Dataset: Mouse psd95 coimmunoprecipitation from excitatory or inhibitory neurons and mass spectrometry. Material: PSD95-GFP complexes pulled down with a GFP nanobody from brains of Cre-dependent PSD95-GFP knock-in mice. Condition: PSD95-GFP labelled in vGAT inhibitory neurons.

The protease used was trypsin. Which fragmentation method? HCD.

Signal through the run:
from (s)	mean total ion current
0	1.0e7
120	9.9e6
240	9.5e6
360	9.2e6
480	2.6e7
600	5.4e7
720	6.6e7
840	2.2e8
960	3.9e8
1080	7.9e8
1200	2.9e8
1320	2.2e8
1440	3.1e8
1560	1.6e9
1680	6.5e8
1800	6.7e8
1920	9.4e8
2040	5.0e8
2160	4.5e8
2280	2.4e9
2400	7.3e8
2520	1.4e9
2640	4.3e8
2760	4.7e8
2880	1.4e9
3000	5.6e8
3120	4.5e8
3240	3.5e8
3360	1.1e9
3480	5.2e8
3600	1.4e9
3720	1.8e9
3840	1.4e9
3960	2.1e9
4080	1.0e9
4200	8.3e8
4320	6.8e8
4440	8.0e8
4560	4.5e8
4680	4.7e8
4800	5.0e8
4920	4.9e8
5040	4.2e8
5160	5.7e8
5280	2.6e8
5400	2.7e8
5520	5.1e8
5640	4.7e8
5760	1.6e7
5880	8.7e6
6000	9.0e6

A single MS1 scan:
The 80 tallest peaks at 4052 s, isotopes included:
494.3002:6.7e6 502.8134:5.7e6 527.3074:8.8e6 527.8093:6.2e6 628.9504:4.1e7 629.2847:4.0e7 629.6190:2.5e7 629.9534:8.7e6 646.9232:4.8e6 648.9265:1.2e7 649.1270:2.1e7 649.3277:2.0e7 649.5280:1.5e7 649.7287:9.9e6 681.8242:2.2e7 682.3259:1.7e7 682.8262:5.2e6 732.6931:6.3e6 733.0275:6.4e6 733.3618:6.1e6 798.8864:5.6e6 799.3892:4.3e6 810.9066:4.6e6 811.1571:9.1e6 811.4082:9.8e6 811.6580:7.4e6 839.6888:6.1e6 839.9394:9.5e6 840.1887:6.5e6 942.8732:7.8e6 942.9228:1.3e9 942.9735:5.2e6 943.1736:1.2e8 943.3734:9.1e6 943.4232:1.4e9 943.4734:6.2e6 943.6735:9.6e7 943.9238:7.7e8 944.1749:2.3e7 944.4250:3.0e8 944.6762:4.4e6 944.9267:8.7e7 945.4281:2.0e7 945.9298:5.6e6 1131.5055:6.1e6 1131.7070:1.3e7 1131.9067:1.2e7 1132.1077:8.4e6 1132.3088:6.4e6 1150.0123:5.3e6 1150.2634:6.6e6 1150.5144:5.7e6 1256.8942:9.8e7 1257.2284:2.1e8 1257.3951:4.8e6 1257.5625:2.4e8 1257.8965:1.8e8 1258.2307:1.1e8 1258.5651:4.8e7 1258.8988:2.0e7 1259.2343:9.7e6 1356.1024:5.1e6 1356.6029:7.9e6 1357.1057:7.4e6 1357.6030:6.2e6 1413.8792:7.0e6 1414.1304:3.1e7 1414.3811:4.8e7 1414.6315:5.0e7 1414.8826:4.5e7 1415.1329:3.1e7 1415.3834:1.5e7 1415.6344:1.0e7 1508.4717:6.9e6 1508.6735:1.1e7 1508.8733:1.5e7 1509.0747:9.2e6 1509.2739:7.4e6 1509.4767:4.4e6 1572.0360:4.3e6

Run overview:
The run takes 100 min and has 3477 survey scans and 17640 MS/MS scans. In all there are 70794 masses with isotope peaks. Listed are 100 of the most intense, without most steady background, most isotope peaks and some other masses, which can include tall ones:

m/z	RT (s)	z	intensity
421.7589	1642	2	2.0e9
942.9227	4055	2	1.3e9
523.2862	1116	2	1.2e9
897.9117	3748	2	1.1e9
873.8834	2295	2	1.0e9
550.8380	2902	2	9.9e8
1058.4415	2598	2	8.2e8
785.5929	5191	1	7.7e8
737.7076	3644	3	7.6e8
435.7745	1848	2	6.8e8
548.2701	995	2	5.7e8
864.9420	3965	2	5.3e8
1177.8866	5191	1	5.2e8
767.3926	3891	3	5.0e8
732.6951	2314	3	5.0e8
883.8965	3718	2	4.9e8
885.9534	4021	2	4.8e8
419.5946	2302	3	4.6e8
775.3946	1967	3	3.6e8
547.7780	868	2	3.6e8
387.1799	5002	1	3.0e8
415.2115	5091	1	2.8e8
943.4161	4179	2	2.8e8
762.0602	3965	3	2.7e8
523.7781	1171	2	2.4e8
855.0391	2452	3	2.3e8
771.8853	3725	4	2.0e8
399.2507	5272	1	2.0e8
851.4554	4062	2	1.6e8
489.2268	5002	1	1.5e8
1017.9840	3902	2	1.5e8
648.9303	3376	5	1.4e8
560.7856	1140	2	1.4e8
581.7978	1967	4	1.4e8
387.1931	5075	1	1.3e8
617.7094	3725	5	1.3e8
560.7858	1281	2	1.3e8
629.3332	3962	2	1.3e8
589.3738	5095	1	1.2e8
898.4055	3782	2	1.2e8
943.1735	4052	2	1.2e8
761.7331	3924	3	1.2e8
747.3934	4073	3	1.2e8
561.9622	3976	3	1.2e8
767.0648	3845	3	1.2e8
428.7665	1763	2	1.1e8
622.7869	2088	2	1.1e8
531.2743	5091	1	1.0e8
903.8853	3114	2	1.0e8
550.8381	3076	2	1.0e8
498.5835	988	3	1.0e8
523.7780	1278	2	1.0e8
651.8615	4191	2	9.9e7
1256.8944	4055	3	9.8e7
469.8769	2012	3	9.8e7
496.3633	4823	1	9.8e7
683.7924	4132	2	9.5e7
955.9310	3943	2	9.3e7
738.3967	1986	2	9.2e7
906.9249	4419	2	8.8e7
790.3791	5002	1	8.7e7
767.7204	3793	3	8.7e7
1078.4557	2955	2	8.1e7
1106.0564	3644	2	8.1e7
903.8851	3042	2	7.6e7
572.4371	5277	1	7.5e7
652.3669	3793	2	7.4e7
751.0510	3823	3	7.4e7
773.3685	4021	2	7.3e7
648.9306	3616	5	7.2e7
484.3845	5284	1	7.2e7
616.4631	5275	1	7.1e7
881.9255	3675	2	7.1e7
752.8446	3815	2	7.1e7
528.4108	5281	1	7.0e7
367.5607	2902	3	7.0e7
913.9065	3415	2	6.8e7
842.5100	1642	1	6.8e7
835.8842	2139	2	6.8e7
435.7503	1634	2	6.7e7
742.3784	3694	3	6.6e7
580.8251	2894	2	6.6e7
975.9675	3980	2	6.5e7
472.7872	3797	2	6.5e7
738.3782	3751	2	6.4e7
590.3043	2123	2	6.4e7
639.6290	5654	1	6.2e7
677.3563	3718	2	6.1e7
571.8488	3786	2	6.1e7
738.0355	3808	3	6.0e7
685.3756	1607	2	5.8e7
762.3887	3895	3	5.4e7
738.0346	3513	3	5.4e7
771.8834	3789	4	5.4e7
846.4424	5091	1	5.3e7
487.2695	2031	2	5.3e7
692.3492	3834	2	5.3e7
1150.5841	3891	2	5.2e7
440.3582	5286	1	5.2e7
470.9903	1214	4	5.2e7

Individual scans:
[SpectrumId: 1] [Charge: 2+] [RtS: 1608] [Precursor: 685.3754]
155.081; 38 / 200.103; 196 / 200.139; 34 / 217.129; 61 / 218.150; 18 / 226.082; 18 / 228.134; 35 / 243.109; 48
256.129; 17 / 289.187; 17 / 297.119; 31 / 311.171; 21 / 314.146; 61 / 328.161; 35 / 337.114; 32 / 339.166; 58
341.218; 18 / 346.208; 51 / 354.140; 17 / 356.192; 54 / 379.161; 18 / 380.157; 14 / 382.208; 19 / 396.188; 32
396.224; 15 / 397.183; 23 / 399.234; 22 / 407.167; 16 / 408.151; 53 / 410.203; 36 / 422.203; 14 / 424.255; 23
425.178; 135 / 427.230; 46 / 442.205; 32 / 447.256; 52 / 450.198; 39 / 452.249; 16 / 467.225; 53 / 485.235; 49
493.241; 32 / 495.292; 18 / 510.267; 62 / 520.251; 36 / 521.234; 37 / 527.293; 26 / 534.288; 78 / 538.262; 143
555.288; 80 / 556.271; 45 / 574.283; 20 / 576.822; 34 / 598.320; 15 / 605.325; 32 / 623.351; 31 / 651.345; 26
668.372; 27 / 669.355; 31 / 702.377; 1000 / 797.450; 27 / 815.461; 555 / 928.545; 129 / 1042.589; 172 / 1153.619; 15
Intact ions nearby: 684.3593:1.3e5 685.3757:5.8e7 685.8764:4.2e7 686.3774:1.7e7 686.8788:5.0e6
Fragment ions:
m/z 218.150: y2 +AK
m/z 289.187: y3 +A
m/z 346.208: y4 +G
m/z 447.256: y5 +T
m/z 534.288: y6 +S
m/z 605.325: y7 +A
m/z 702.377: y8 +P
m/z 815.461: y9 +I
m/z 928.545: y10 +I
m/z 1042.589: y11 +N
m/z 200.103: b3 +GAA
m/z 328.161: b4 +Q
m/z 442.205: b5 +N
m/z 555.288: b6 +I
m/z 668.372: b7 +I
m/z 200.139: y2-H2O
m/z 797.450: y9-H2O
m/z 1153.619: y12-NH3
m/z 576.822: y12-H2O²⁺
m/z 425.178: b5-NH3
m/z 538.262: b6-NH3
m/z 651.345: b7-NH3
m/z 527.293: a6
m/z 228.134: internal NI
m/z 243.109: internal QN
m/z 256.129: internal PAS
m/z 314.146: internal AQN
m/z 341.218: internal NII
m/z 356.192: internal QNI
m/z 427.230: internal AQNI
m/z 485.235: internal PASTGA
Peptide: GAAQNIIPASTGAAK
P(correct): 99%
Source protein: Glyceraldehyde-3-phosphate dehydrogenase (Gapdh, P16858)

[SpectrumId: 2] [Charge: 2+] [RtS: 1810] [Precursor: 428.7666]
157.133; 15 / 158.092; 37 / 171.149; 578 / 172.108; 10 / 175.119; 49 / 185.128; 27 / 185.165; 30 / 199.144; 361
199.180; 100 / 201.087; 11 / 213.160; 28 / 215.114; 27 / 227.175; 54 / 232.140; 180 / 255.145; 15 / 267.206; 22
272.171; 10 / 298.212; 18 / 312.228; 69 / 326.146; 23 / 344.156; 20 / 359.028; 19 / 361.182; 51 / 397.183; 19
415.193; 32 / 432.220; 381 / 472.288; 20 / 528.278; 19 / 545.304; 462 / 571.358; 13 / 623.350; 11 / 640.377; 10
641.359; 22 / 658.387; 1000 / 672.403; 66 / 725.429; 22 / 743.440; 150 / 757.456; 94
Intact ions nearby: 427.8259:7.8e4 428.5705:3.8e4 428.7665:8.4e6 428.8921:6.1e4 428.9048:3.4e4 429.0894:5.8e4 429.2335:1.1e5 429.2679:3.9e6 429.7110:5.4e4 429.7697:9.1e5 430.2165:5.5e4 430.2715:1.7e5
Fragment ions:
m/z 175.119: y1 +R
m/z 232.140: y2 +G
m/z 361.182: y3 +E
m/z 432.220: y4 +A
m/z 545.304: y5 +L
m/z 658.387: y6 +L
m/z 757.456: y7 +V
m/z 199.144: b2 +VV
m/z 312.228: b3 +L
m/z 158.092: y1-NH3
m/z 215.114: y2-NH3
m/z 344.156: y3-NH3
m/z 415.193: y4-NH3
m/z 528.278: y5-NH3
m/z 640.377: y6-H2O
m/z 641.359: y6-NH3
m/z 171.149: a2
m/z 157.133: internal LA-CO
m/z 185.128: internal LA
m/z 185.165: internal VL-CO
m/z 199.180: internal LL-CO
m/z 201.087: internal AE
m/z 213.160: internal VL
m/z 227.175: internal LL
m/z 298.212: internal LLA
Peptide: VVLLAEGR
P(correct): 99%
Source protein: S-adenosylhomocysteine hydrolase-like protein 1 (Ahcyl1, Q80SW1) (or a close relative)

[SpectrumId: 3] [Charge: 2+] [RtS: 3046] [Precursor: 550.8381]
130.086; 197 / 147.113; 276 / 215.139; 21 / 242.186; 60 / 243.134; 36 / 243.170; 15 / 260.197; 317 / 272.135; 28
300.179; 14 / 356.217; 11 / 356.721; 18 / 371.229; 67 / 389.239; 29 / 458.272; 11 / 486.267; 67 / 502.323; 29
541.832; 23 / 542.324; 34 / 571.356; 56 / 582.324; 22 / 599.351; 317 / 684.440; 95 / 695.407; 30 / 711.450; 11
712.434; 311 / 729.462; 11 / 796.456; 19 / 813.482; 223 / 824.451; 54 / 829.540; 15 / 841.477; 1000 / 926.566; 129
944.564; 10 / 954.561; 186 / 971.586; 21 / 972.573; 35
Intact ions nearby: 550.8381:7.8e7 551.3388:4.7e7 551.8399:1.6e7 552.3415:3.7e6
Fragment ions:
m/z 147.113: y1 +K
m/z 260.197: y2 +L
m/z 389.239: y3 +E
m/z 502.323: y4 +L
m/z 486.267: b4
m/z 599.351: b5 +L
m/z 300.179: b5²⁺
m/z 712.434: b6 +L
m/z 356.721: b6²⁺
m/z 841.477: b7 +E
m/z 954.561: b8 +L
m/z 130.086: y1-NH3
m/z 242.186: y2-H2O
m/z 243.170: y2-NH3
m/z 371.229: y3-H2O
m/z 582.324: b5-NH3
m/z 695.407: b6-NH3
m/z 824.451: b7-NH3
m/z 458.272: a4
m/z 571.356: a5
m/z 684.440: a6
m/z 813.482: a7
m/z 926.566: a8
m/z 541.832: prec-H2O²⁺
m/z 542.324: prec-NH3²⁺
m/z 215.139: internal LE-CO
m/z 243.134: internal LE
m/z 356.217: internal LEL
Peptide: SRLELLELK
P(correct): 95%
Source protein: SH3 domain-containing protein 21 (Sh3d21, Q7TSG5)

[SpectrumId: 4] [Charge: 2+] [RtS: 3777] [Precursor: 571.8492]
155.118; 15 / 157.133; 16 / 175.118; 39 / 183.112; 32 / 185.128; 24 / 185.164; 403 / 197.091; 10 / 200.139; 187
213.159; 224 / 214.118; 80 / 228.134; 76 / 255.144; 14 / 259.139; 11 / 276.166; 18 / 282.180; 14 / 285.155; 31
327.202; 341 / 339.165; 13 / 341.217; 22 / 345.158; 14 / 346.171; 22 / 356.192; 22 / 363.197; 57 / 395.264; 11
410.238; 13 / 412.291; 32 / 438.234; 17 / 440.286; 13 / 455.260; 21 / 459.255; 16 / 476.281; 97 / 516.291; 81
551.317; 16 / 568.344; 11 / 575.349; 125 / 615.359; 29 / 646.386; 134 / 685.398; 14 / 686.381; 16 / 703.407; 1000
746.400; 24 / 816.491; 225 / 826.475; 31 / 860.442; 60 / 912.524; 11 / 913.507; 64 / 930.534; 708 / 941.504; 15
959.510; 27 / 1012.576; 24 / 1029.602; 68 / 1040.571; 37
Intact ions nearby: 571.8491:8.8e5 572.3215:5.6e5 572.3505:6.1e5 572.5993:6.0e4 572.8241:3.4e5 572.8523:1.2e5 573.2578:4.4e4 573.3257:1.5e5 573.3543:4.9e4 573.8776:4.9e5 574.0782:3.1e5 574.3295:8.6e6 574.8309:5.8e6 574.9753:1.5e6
Fragment ions:
m/z 175.118: y1 +R
m/z 276.166: y2 +T
m/z 363.197: y3 +S
m/z 476.281: y4 +L
m/z 575.349: y5 +V
m/z 646.386: y6 +A
m/z 703.407: y7 +G
m/z 816.491: y8 +I
m/z 930.534: y9 +N
m/z 1029.602: y10 +V
m/z 213.159: b2 +IV
m/z 327.202: b3 +N
m/z 440.286: b4 +I
m/z 568.344: b6 +GA
m/z 259.139: y2-NH3
m/z 346.171: y3-NH3
m/z 459.255: y4-NH3
m/z 685.398: y7-H2O
m/z 686.381: y7-NH3
m/z 912.524: y9-H2O
m/z 913.507: y9-NH3
m/z 1012.576: y10-NH3
m/z 551.317: b6-NH3
m/z 185.164: a2
m/z 412.291: a4
m/z 200.139: internal NI-CO
m/z 214.118: internal VN
m/z 228.134: internal NI
m/z 285.155: internal NIG
m/z 341.217: internal IGAV
m/z 356.192: internal NIGA
Peptide: IVNIGAVLSTR
P(correct): 99%
Source protein: Glutamate receptor ionotropic, NMDA 1 (Grin1, P35438)

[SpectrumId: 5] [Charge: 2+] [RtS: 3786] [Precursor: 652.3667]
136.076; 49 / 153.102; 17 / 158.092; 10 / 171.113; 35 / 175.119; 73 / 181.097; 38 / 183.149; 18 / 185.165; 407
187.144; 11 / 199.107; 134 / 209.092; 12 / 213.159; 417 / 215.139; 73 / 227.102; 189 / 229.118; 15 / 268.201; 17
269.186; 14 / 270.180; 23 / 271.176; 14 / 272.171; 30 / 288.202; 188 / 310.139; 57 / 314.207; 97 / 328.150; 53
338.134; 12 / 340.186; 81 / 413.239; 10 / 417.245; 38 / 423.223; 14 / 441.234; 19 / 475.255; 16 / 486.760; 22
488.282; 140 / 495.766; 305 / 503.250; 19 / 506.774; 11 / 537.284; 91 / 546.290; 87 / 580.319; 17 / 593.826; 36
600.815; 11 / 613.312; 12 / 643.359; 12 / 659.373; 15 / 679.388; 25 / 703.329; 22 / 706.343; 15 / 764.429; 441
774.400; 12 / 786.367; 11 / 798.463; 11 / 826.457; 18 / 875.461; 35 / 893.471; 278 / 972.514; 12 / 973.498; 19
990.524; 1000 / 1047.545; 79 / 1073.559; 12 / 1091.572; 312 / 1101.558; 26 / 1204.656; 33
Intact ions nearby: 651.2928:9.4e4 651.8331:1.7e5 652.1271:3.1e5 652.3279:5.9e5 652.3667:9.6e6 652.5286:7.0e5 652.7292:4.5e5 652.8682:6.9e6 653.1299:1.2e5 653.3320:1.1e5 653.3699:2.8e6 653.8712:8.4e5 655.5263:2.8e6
Fragment ions:
m/z 175.119: y1 +R
m/z 288.202: y2 +L
m/z 417.245: y3 +E
m/z 488.282: y4 +A
m/z 764.429: y6 +LY
m/z 893.471: y7 +E
m/z 990.524: y8 +P
m/z 495.766: y8²⁺
m/z 1091.572: y9 +T
m/z 546.290: y9²⁺
m/z 1204.656: y10 +L
m/z 213.159: b2 +VL
m/z 314.207: b3 +T
m/z 158.092: y1-NH3
m/z 271.176: y2-NH3
m/z 875.461: y7-H2O
m/z 972.514: y8-H2O
m/z 973.498: y8-NH3
m/z 486.760: y8-H2O²⁺
m/z 1073.559: y9-H2O
m/z 537.284: y9-H2O²⁺
m/z 593.826: y10-H2O²⁺
m/z 185.165: a2
m/z 643.359: prec-H2O²⁺
m/z 171.113: internal TP-CO
m/z 181.097: internal TP-H2O
m/z 187.144: internal LT-CO
m/z 199.107: internal TP
m/z 209.092: internal PE-H2O
m/z 215.139: internal LT
m/z 227.102: internal PE
m/z 310.139: internal TPE-H2O
m/z 328.150: internal TPE
m/z 340.186: internal PEL
m/z 441.234: internal LTPE
m/z 503.250: internal PELY
m/z 703.329: internal PELYAE
m/z 136.076: Y immonium
Peptide: VLTPELYAELR
P(correct): 99%
Source protein: Creatine kinase B-type (Ckb, Q04447)

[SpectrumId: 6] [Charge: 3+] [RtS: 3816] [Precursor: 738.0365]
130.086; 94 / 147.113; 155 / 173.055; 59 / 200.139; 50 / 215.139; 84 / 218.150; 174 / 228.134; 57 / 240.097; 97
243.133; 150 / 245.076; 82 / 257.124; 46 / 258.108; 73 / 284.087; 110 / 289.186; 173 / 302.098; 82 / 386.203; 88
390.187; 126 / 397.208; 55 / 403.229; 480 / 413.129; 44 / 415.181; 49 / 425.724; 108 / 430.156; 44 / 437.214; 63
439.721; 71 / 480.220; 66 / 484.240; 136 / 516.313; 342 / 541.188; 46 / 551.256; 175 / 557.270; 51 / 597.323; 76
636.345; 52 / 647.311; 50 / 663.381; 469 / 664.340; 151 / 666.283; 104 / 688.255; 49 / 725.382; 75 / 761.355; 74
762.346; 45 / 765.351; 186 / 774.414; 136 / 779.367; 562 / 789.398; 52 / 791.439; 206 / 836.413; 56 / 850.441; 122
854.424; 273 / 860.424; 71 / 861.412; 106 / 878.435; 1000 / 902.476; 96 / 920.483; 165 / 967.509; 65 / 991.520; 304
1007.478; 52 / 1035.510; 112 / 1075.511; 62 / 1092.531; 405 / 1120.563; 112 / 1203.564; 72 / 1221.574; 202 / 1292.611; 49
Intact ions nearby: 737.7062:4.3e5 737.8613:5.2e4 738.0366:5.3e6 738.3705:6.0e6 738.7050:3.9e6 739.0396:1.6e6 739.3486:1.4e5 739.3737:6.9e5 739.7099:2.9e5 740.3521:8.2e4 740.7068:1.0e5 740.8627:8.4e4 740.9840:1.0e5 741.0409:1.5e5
Fragment ions:
m/z 147.113: y1 +K
m/z 397.208: y3 +SY
m/z 484.240: y4 +S
m/z 597.323: y5 +I
m/z 725.382: y6 +Q
m/z 854.424: y7 +E
m/z 967.509: y8 +I
m/z 789.398: b7
m/z 902.476: b8 +I
m/z 130.086: y1-NH3
m/z 836.413: y7-H2O
m/z 1292.611: y11-H2O
m/z 557.270: b10-H2O²⁺
Peptide: SKELTTEIDNNIEQISSYK
P(correct): 99%
Source protein: Keratin, type I cytoskeletal 10 (KRT10, P13645, Homo sapiens) (or a close relative), a common contaminant
Likely interfering peptide: LGEHNIDVLEGNEQFINAAK, 3+, precursor 737.71. Ions: y2 218.150, y3 289.186, y4 403.229, b4 437.214, y5 516.313, b5 551.256, y6 663.381, b6 664.340, b7 779.367, y7 791.439, b8 878.435, y8 920.483, b9 991.520, b10 1120.563

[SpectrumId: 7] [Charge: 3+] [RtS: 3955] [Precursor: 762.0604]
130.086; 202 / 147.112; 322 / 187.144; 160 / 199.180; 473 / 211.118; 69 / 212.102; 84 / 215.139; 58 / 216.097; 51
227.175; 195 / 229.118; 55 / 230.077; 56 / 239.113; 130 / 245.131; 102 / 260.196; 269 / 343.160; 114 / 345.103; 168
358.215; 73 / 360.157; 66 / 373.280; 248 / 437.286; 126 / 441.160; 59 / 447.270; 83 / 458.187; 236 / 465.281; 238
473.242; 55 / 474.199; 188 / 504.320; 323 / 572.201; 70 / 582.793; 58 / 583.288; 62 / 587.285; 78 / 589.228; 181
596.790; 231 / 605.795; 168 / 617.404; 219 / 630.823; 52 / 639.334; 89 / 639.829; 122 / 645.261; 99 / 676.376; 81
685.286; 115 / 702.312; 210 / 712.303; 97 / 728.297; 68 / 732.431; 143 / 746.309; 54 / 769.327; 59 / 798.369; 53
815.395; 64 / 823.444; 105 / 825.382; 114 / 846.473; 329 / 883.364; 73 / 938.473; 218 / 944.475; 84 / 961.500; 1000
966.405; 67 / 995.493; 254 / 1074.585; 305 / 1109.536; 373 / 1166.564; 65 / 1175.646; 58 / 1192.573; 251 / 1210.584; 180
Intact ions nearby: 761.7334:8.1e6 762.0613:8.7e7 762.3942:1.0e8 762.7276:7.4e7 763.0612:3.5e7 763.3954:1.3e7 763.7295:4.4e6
Fragment ions:
m/z 147.112: y1 +K
m/z 260.196: y2 +I
m/z 373.280: y3 +L
m/z 187.144: y3²⁺
m/z 504.320: y4 +M
m/z 617.404: y5 +I
m/z 732.431: y6 +D
m/z 846.473: y7 +N
m/z 961.500: y8 +D
m/z 1074.585: y9 +L
m/z 227.175: b2 +II
m/z 465.281: b4 +TH
m/z 676.376: b6 +PN
m/z 823.444: b7 +F
m/z 938.473: b8 +N(deam)
m/z 995.493: b9 +G
m/z 1109.536: b10 +N
m/z 1210.584: b11 +T
m/z 605.795: b11²⁺
m/z 130.086: y1-NH3
m/z 944.475: y8-NH3
m/z 447.270: b4-H2O
m/z 1192.573: b11-H2O
m/z 596.790: b11-H2O²⁺
m/z 825.382: b15-H2O²⁺
m/z 199.180: a2
m/z 437.286: a4
m/z 211.118: internal TH-CO
m/z 212.102: internal PN
m/z 215.139: internal IT
m/z 216.097: internal NT
m/z 229.118: internal LD
m/z 230.077: internal DN
m/z 239.113: internal TH
m/z 245.131: internal IM
m/z 343.160: internal LDN
m/z 345.103: internal DND
m/z 358.215: internal IML
m/z 360.157: internal DIM
m/z 458.187: internal LDND
m/z 473.242: internal DIML
m/z 474.199: internal PNFN(deam)
m/z 645.261: internal PNFN(deam)GN
Peptide: IITHPNFN(deam)GNTLDNDIMLIK
P(correct): 99%
Source protein: Trypsin (P00761, Sus scrofa), a common contaminant

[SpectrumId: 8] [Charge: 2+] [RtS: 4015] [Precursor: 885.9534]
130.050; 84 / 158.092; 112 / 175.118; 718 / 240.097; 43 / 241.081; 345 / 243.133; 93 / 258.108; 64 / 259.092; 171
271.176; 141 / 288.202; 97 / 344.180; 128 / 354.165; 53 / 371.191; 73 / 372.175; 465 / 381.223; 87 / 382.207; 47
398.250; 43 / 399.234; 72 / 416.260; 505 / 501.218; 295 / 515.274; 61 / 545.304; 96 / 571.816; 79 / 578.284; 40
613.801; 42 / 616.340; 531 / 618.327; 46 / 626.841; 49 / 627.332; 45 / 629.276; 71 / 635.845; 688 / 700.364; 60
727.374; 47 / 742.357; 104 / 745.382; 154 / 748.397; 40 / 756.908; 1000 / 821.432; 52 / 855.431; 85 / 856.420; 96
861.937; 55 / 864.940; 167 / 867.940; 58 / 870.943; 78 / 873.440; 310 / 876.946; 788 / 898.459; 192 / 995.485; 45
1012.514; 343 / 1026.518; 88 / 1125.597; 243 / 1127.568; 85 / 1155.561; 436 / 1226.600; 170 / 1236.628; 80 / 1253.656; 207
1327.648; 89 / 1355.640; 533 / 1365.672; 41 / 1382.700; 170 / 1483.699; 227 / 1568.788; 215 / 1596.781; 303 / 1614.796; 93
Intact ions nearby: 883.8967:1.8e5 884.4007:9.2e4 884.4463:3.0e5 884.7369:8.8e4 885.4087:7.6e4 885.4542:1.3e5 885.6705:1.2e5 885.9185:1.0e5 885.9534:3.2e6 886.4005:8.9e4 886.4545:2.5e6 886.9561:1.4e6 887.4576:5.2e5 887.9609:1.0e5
Fragment ions:
m/z 175.118: y1 +R
m/z 288.202: y2 +L
m/z 416.260: y3 +Q
m/z 545.304: y4 +E
m/z 616.340: y5 +A
m/z 745.382: y6 +E
m/z 873.440: y7 +Q
m/z 515.274: y8²⁺ +R
m/z 571.816: y9²⁺ +L
m/z 635.845: y10²⁺ +Q
m/z 700.364: y11²⁺ +E
m/z 756.908: y12²⁺ +L
m/z 821.432: y13²⁺ +E
m/z 130.050: b1 +(ac)-S
m/z 259.092: b2 +E
m/z 372.175: b3 +L
m/z 501.218: b4 +E
m/z 629.276: b5 +Q
m/z 742.357: b6 +L
m/z 898.459: b7 +R
m/z 1026.518: b8 +Q
m/z 1155.561: b9 +E
m/z 578.284: b9²⁺
m/z 1226.600: b10 +A
m/z 613.801: b10²⁺
m/z 1355.640: b11 +E
m/z 1483.699: b12 +Q
m/z 1596.781: b13 +L
m/z 158.092: y1-NH3
m/z 271.176: y2-NH3
m/z 398.250: y3-H2O
m/z 399.234: y3-NH3
m/z 727.374: y6-H2O
m/z 855.431: y7-H2O
m/z 856.420: y7-NH3
m/z 1012.514: y8-NH3
m/z 1125.597: y9-NH3
m/z 1253.656: y10-NH3
m/z 626.841: y10-H2O²⁺
m/z 627.332: y10-NH3²⁺
m/z 1382.700: y11-NH3
m/z 748.397: y12-NH3²⁺
m/z 241.081: b2-H2O
m/z 354.165: b3-H2O
m/z 344.180: a3
m/z 1127.568: a9
m/z 1327.648: a11
m/z 1568.788: a13
m/z 876.946: prec-H2O²⁺
m/z 240.097: internal EQ-H2O
m/z 243.133: internal EL
m/z 258.108: internal EQ
m/z 371.191: internal LEQ
Peptide: (ac)-SELEQLRQEAEQLR
P(correct): 99%
Source protein: Guanine nucleotide-binding protein G(I)/G(S)/G(T) subunit beta-2 (Gnb2, P62880) (or a close relative)

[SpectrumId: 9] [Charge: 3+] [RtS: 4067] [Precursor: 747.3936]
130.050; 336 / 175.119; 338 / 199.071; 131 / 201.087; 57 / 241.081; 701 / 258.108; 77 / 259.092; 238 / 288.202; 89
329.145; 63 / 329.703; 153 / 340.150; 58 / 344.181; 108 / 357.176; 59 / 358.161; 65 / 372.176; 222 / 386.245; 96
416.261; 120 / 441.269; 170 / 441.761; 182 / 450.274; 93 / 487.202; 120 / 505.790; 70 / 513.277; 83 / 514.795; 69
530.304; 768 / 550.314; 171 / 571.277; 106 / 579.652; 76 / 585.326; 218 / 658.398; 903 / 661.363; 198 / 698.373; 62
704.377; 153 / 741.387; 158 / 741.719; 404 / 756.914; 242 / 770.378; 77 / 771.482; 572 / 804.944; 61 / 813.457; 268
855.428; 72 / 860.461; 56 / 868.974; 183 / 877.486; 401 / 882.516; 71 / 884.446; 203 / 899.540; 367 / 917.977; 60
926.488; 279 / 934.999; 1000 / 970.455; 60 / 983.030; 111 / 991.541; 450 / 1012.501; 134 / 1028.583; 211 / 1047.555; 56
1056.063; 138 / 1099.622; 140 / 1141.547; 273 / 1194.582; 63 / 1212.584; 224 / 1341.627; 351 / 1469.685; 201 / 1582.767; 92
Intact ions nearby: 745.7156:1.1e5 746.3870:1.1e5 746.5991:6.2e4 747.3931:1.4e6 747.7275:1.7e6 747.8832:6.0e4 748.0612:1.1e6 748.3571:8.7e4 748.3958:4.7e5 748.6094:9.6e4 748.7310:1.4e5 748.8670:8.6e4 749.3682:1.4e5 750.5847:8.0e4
Fragment ions:
m/z 175.119: y1 +R
m/z 288.202: y2 +I
m/z 416.261: y3 +Q
m/z 530.304: y4 +N
m/z 658.398: y5 +K
m/z 329.703: y5²⁺
m/z 771.482: y6 +L
m/z 386.245: y6²⁺
m/z 899.540: y7 +Q
m/z 450.274: y7²⁺
m/z 1028.583: y8 +E
m/z 514.795: y8²⁺
m/z 1099.622: y9 +A
m/z 550.314: y9²⁺
m/z 756.914: y12²⁺ +RQE
m/z 813.457: y13²⁺ +L
m/z 877.486: y14²⁺ +Q
m/z 934.999: y15²⁺ +D
m/z 991.541: y16²⁺ +L
m/z 661.363: y16³⁺
m/z 1056.063: y17²⁺ +E
m/z 704.377: y17³⁺
m/z 130.050: b1 +(ac)-S
m/z 259.092: b2 +E
m/z 372.176: b3 +L
m/z 487.202: b4 +D
m/z 884.446: b7 +QLR
m/z 1012.501: b8 +Q
m/z 1141.547: b9 +E
m/z 571.277: b9²⁺
m/z 1212.584: b10 +A
m/z 1341.627: b11 +E
m/z 1469.685: b12 +Q
m/z 1582.767: b13 +L
m/z 513.277: y4-NH3
m/z 882.516: y7-NH3
m/z 441.761: y7-NH3²⁺
m/z 505.790: y8-H2O²⁺
m/z 804.944: y13-NH3²⁺
m/z 868.974: y14-NH3²⁺
m/z 926.488: y15-NH3²⁺
m/z 983.030: y16-NH3²⁺
m/z 1047.555: y17-NH3²⁺
m/z 241.081: b2-H2O
m/z 1194.582: b10-H2O
m/z 344.181: a3
m/z 741.387: prec-H2O³⁺
m/z 741.719: prec-NH3³⁺
m/z 201.087: internal EA
m/z 258.108: internal QE
m/z 329.145: internal QEA
m/z 340.150: internal ELD-H2O
m/z 357.176: internal LDQ
m/z 358.161: internal ELD
Peptide: (ac)-SELDQLRQEAEQLKNQIR
P(correct): 99%
Source protein: Guanine nucleotide-binding protein G(I)/G(S)/G(T) subunit beta-1 (Gnb1, P62874)

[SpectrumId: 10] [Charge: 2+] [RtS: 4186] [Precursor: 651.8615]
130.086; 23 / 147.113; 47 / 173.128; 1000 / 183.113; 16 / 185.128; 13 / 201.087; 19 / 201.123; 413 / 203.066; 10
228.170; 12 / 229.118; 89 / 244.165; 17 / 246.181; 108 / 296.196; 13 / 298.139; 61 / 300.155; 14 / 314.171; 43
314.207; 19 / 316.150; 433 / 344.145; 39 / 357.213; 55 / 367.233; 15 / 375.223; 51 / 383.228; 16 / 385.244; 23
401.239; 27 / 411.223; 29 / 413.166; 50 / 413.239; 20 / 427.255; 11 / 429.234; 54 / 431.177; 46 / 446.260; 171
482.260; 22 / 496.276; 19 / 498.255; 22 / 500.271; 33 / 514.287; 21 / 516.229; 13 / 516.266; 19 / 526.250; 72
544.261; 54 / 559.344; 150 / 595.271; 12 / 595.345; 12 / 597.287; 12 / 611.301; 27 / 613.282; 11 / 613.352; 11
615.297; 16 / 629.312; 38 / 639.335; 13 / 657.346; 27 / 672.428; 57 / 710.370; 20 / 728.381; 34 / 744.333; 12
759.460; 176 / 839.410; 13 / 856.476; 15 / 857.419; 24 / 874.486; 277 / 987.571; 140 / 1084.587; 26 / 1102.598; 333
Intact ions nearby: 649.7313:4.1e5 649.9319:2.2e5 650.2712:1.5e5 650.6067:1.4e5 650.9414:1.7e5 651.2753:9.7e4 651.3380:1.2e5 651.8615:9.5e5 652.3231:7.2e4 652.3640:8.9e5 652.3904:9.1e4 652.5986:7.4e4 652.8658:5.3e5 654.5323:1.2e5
Fragment ions:
m/z 147.113: y1 +K
m/z 246.181: y2 +V
m/z 375.223: y3 +E
m/z 446.260: y4 +A
m/z 559.344: y5 +I
m/z 672.428: y6 +I
m/z 759.460: y7 +S
m/z 874.486: y8 +D
m/z 987.571: y9 +L
m/z 1102.598: y10 +D
m/z 201.123: b2 +SL
m/z 316.150: b3 +D
m/z 429.234: b4 +L
m/z 544.261: b5 +D
m/z 130.086: y1-NH3
m/z 228.170: y2-H2O
m/z 357.213: y3-H2O
m/z 856.476: y8-H2O
m/z 1084.587: y10-H2O
m/z 183.113: b2-H2O
m/z 298.139: b3-H2O
m/z 411.223: b4-H2O
m/z 526.250: b5-H2O
m/z 613.282: b6-H2O
m/z 173.128: a2
m/z 401.239: a4
m/z 516.266: a5
m/z 185.128: internal IA
m/z 201.087: internal AE
m/z 203.066: internal DS
m/z 229.118: internal LD
m/z 296.196: internal SII-H2O
m/z 300.155: internal AEV
m/z 314.171: internal IAE
m/z 314.207: internal SII
m/z 344.145: internal DLD
m/z 385.244: internal SIIA
m/z 413.239: internal IAEV
m/z 427.255: internal IIAE
m/z 431.177: internal DLDS
Peptide: SLDLDSIIAEVK
P(correct): 99%
Source protein: Keratin, type II cytoskeletal 1 (KRT1, P04264, Homo sapiens) (or a close relative), a common contaminant

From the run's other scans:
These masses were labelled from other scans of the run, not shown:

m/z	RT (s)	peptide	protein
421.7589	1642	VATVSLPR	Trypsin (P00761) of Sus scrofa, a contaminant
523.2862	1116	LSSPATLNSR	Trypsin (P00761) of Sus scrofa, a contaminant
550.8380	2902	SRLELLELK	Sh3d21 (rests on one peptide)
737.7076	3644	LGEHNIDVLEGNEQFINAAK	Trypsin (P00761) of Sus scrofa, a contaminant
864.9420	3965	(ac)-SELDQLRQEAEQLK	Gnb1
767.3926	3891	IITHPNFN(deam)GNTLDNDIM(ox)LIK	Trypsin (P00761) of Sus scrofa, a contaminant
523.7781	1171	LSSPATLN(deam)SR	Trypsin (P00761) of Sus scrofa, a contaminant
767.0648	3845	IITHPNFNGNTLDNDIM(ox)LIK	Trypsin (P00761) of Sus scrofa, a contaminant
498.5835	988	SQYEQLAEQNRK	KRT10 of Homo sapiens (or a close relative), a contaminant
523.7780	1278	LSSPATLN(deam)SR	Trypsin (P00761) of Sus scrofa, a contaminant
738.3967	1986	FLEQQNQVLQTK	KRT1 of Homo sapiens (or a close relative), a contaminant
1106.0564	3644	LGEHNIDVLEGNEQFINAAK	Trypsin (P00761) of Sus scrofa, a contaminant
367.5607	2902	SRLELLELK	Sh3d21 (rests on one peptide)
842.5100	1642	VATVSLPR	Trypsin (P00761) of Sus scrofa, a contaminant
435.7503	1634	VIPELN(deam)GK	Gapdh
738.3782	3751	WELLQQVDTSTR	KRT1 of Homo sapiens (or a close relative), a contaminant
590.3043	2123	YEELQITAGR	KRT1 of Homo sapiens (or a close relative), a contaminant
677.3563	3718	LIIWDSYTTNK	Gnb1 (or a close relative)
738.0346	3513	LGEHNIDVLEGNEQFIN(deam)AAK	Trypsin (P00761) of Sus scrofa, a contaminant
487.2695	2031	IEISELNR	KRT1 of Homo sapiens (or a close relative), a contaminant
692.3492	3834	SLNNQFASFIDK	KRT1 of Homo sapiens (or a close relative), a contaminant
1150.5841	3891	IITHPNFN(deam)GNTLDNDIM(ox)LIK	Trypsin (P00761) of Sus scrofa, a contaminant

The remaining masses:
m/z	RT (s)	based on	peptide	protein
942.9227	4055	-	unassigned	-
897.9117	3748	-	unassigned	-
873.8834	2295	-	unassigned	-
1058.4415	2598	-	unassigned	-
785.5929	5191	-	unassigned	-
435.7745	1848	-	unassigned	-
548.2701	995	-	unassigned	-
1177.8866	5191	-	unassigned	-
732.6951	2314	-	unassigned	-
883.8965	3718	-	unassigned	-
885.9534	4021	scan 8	(ac)-SELEQLRQEAEQLR	Gnb2 (or a close relative)
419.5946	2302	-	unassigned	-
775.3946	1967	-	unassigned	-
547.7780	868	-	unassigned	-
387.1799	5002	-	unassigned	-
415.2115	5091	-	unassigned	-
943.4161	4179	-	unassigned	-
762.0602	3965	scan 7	IITHPNFN(deam)GNTLDNDIMLIK	Trypsin (P00761) of Sus scrofa, a contaminant
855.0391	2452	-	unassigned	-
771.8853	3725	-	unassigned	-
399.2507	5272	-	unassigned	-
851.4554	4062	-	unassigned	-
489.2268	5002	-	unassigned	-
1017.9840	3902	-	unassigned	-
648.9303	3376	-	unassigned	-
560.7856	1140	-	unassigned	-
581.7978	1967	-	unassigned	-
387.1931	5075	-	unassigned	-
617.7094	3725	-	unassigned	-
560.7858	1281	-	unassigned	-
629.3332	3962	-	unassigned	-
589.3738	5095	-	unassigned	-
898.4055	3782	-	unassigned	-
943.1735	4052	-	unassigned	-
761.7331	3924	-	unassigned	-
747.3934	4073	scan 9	(ac)-SELDQLRQEAEQLKNQIR	Gnb1
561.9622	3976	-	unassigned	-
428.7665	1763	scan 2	VVLLAEGR	Ahcyl1 (or a close relative)
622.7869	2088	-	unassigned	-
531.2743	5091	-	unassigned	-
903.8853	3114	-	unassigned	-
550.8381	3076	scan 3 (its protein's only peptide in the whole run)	SRLELLELK	Sh3d21 (rests on one peptide)
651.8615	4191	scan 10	SLDLDSIIAEVK	KRT1 of Homo sapiens (or a close relative), a contaminant
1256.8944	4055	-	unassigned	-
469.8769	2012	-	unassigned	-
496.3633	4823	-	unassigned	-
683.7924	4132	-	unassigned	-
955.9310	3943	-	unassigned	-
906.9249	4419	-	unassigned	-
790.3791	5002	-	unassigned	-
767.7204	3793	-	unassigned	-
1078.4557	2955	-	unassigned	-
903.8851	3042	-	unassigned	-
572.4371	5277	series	probably an ethoxylated polymer, in a series with steps of C2H4O	-
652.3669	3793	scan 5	VLTPELYAELR	Ckb
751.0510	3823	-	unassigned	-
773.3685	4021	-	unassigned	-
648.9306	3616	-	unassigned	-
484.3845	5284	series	probably an ethoxylated polymer, in a series with steps of C2H4O	-
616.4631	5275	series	probably an ethoxylated polymer, in a series with steps of C2H4O	-
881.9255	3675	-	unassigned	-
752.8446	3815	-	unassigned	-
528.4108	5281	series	probably an ethoxylated polymer, in a series with steps of C2H4O	-
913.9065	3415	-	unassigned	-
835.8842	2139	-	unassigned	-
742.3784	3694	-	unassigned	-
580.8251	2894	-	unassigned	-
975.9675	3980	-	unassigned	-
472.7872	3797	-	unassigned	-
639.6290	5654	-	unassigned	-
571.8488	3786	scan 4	IVNIGAVLSTR	Grin1
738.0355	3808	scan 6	SKELTTEIDNNIEQISSYK	KRT10 of Homo sapiens (or a close relative), a contaminant
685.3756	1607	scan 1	GAAQNIIPASTGAAK	Gapdh
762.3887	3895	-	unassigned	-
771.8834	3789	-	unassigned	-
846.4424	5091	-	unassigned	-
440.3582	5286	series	probably an ethoxylated polymer, in a series with steps of C2H4O	-
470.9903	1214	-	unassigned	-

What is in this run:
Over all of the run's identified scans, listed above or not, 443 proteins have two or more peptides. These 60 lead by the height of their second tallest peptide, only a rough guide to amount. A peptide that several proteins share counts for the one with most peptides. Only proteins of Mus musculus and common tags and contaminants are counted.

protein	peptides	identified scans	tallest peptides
Trypsin (P00761, Sus scrofa), a common contaminant	9	86	2.0e9 1.2e9 7.6e8
Guanine nucleotide-binding protein G(I)/G(S)/G(T) subunit beta-1 (Gnb1, P62874)	15	56	5.3e8 1.2e8 6.1e7
Keratin, type II cytoskeletal 1 (KRT1, P04264, Homo sapiens), a common contaminant	49	151	9.9e7 9.2e7 6.4e7
Keratin, type I cytoskeletal 10 (KRT10, P13645, Homo sapiens), a common contaminant	32	98	1.0e8 6.0e7 4.6e7
Glyceraldehyde-3-phosphate dehydrogenase (Gapdh, P16858)	19	65	6.7e7 5.8e7 2.5e7
Creatine kinase B-type (Ckb, Q04447)	16	82	7.4e7 5.1e7 2.4e7
S-adenosylhomocysteine hydrolase-like protein 1 (Ahcyl1, Q80SW1)	29	90	1.1e8 4.8e7 3.7e7
Actin, cytoplasmic 2 (Actg1, P63260)	21	60	5.6e7 4.1e7 3.0e7
Glutamate receptor ionotropic, NMDA 2B (Grin2b, Q01097)	58	228	4.8e7 3.5e7 3.2e7
Glutamine synthetase (Glul, P15105)	18	70	3.5e7 3.2e7 1.9e7
Glutamate receptor ionotropic, NMDA 1 (Grin1, P35438)	55	169	6.1e7 3.1e7 2.5e7
Myelin basic protein (Mbp, P04370)	10	58	5.1e7 2.9e7 2.8e7
Keratin, type I cytoskeletal 9 (KRT9, P35527, Homo sapiens), a common contaminant	30	107	3.8e7 2.5e7 1.9e7
Tubulin alpha-1B chain (Tuba1b, P05213) (or a close relative)	3	4	4.6e7 2.5e7 1.2e7
Keratin, type II cytoskeletal 2 epidermal (KRT2, P35908, Homo sapiens), a common contaminant	31	64	2.6e7 2.4e7 1.8e7
Guanine nucleotide-binding protein G(I)/G(S)/G(T) subunit beta-2 (Gnb2, P62880)	7	15	4.8e8 2.4e7 1.1e7
Tubulin beta-4B chain (Tubb4b, P68372)	27	106	2.6e7 2.3e7 1.7e7
Tubulin alpha-4A chain (Tuba4a, P68368)	18	67	3.6e7 2.2e7 1.8e7
Disks large homolog 4 (Dlg4, Q62108)	38	119	3.0e7 2.0e7 2.0e7
Ras/Rap GTPase-activating protein SynGAP (Syngap1, F6SEU4)	74	221	2.3e7 1.9e7 1.7e7
Disks large homolog 2 (Dlg2, Q91XM9)	53	146	2.9e7 1.9e7 1.8e7
ADP/ATP translocase 1 (Slc25a4, P48962)	12	21	2.4e7 1.8e7 1.5e7
Myelin proteolipid protein (Plp1, P60202)	5	16	3.3e7 1.8e7 1.7e7
Non-selective voltage-gated ion channel VDAC2 (Vdac2, Q60930)	7	14	1.6e7 1.5e7 1.5e7
IQ motif and SEC7 domain-containing protein 2 (Iqsec2, Q5DU25)	46	88	2.2e7 1.3e7 1.1e7
Guanine deaminase (Gda, Q9R111)	20	37	2.0e7 1.3e7 1.2e7
Clathrin heavy chain 1 (Cltc, Q68FD5)	50	92	1.3e7 1.2e7 7.3e6
Disks large-associated protein 1 (Dlgap1, Q9D415)	22	48	1.2e7 1.2e7 9.6e6
Non-selective voltage-gated ion channel VDAC1 (Vdac1, Q60932)	15	36	2.1e7 1.2e7 9.3e6
Heat shock cognate 71 kDa protein (Hspa8, P63017)	30	59	1.1e7 1.1e7 6.3e6
Tubulin beta-2A chain (Tubb2a, Q7TMM9)	7	25	4.1e7 1.1e7 1.1e7
Fructose-bisphosphate aldolase A (Aldoa, P05064)	12	32	1.1e7 1.0e7 8.1e6
Synapsin-1 (Syn1, O88935)	21	78	1.4e7 9.8e6 8.3e6
Disks large-associated protein 2 (Dlgap2, Q8BJ42)	34	70	1.4e7 9.4e6 9.4e6
Disks large-associated protein 3 (Dlgap3, Q6PFD5)	24	70	1.8e7 9.2e6 6.1e6
Glutamate receptor ionotropic, NMDA 2A (Grin2a, P35436)	39	86	1.2e7 9.1e6 7.3e6
Sodium/potassium-transporting ATPase subunit alpha-3 (Atp1a3, Q6PIC6)	22	48	1.1e7 8.6e6 8.4e6
Calcium/calmodulin-dependent protein kinase type II subunit alpha (Camk2a, P11798)	19	36	9.0e6 8.6e6 8.4e6
IQ motif and SEC7 domain-containing protein 1 (Iqsec1, Q8R0S2)	25	52	1.4e7 7.5e6 6.6e6
Dihydropyrimidinase-related protein 2 (Dpysl2, O08553)	17	36	1.0e7 7.4e6 7.2e6
Ankyrin repeat and sterile alpha motif domain-containing protein 1B (Anks1b, Q8BIZ1)	13	21	8.5e6 7.4e6 2.2e6
Glutathione S-transferase LANCL1 (Lancl1, O89112)	7	16	9.7e6 7.2e6 4.6e6
trypsin (Try10, Q792Z1)	2	3	8.1e6 7.2e6
Disks large-associated protein 4 (Dlgap4, B1AZP2)	16	26	7.6e6 6.9e6 6.8e6
ATP synthase F(1) complex subunit alpha, mitochondrial (Atp5f1a, Q03265)	20	31	8.6e6 6.8e6 5.7e6
Sodium/potassium-transporting ATPase subunit beta-1 (Atp1b1, P14094)	8	16	1.2e7 6.8e6 6.6e6
Isoform 4 of Myelin basic protein (Mbp, P04370-4) (or a close relative)	3	13	1.2e7 6.8e6 7.4e5
Ras-related C3 botulinum toxin substrate 1 (Rac1, P63001)	3	6	7.6e6 6.7e6 2.2e6
2',3'-cyclic-nucleotide 3'-phosphodiesterase (Cnp, P16330)	11	24	9.2e6 6.2e6 3.9e6
Elongation factor 1-alpha 1 (Eef1a1, P10126)	9	11	9.2e6 6.1e6 2.3e6
Tubulin beta-5 chain (Tubb5, P99024)	2	4	9.4e6 6.1e6
ADP/ATP translocase 2 (Slc25a5, P51881)	6	10	1.1e7 5.8e6 1.2e6
Keratin, type II cytoskeletal 5 (KRT5, P13647, Homo sapiens), a common contaminant	18	29	6.6e6 5.6e6 4.9e6
Calcium/calmodulin-dependent protein kinase type II subunit beta (Camk2b, P28652)	8	15	7.3e6 5.6e6 3.9e6
Ubiquitin-ribosomal protein eS31 fusion protein (Rps27a, P62983) (or a close relative)	5	21	8.4e6 5.5e6 2.6e6
Disintegrin and metalloproteinase domain-containing protein 22 (Adam22, Q9R1V6)	10	19	5.4e7 5.5e6 2.7e6
L-lactate dehydrogenase B chain (Ldhb, P16125)	11	17	1.1e7 5.5e6 3.8e6
Actin-binding LIM protein 1 (Ablim1, Q8K4G5)	19	35	6.5e6 5.4e6 4.4e6
Aconitate hydratase, mitochondrial (Aco2, Q99KI0)	21	33	5.9e6 5.3e6 5.0e6
V-type proton ATPase catalytic subunit A (Atp6v1a, P50516)	23	32	7.6e6 5.2e6 3.1e6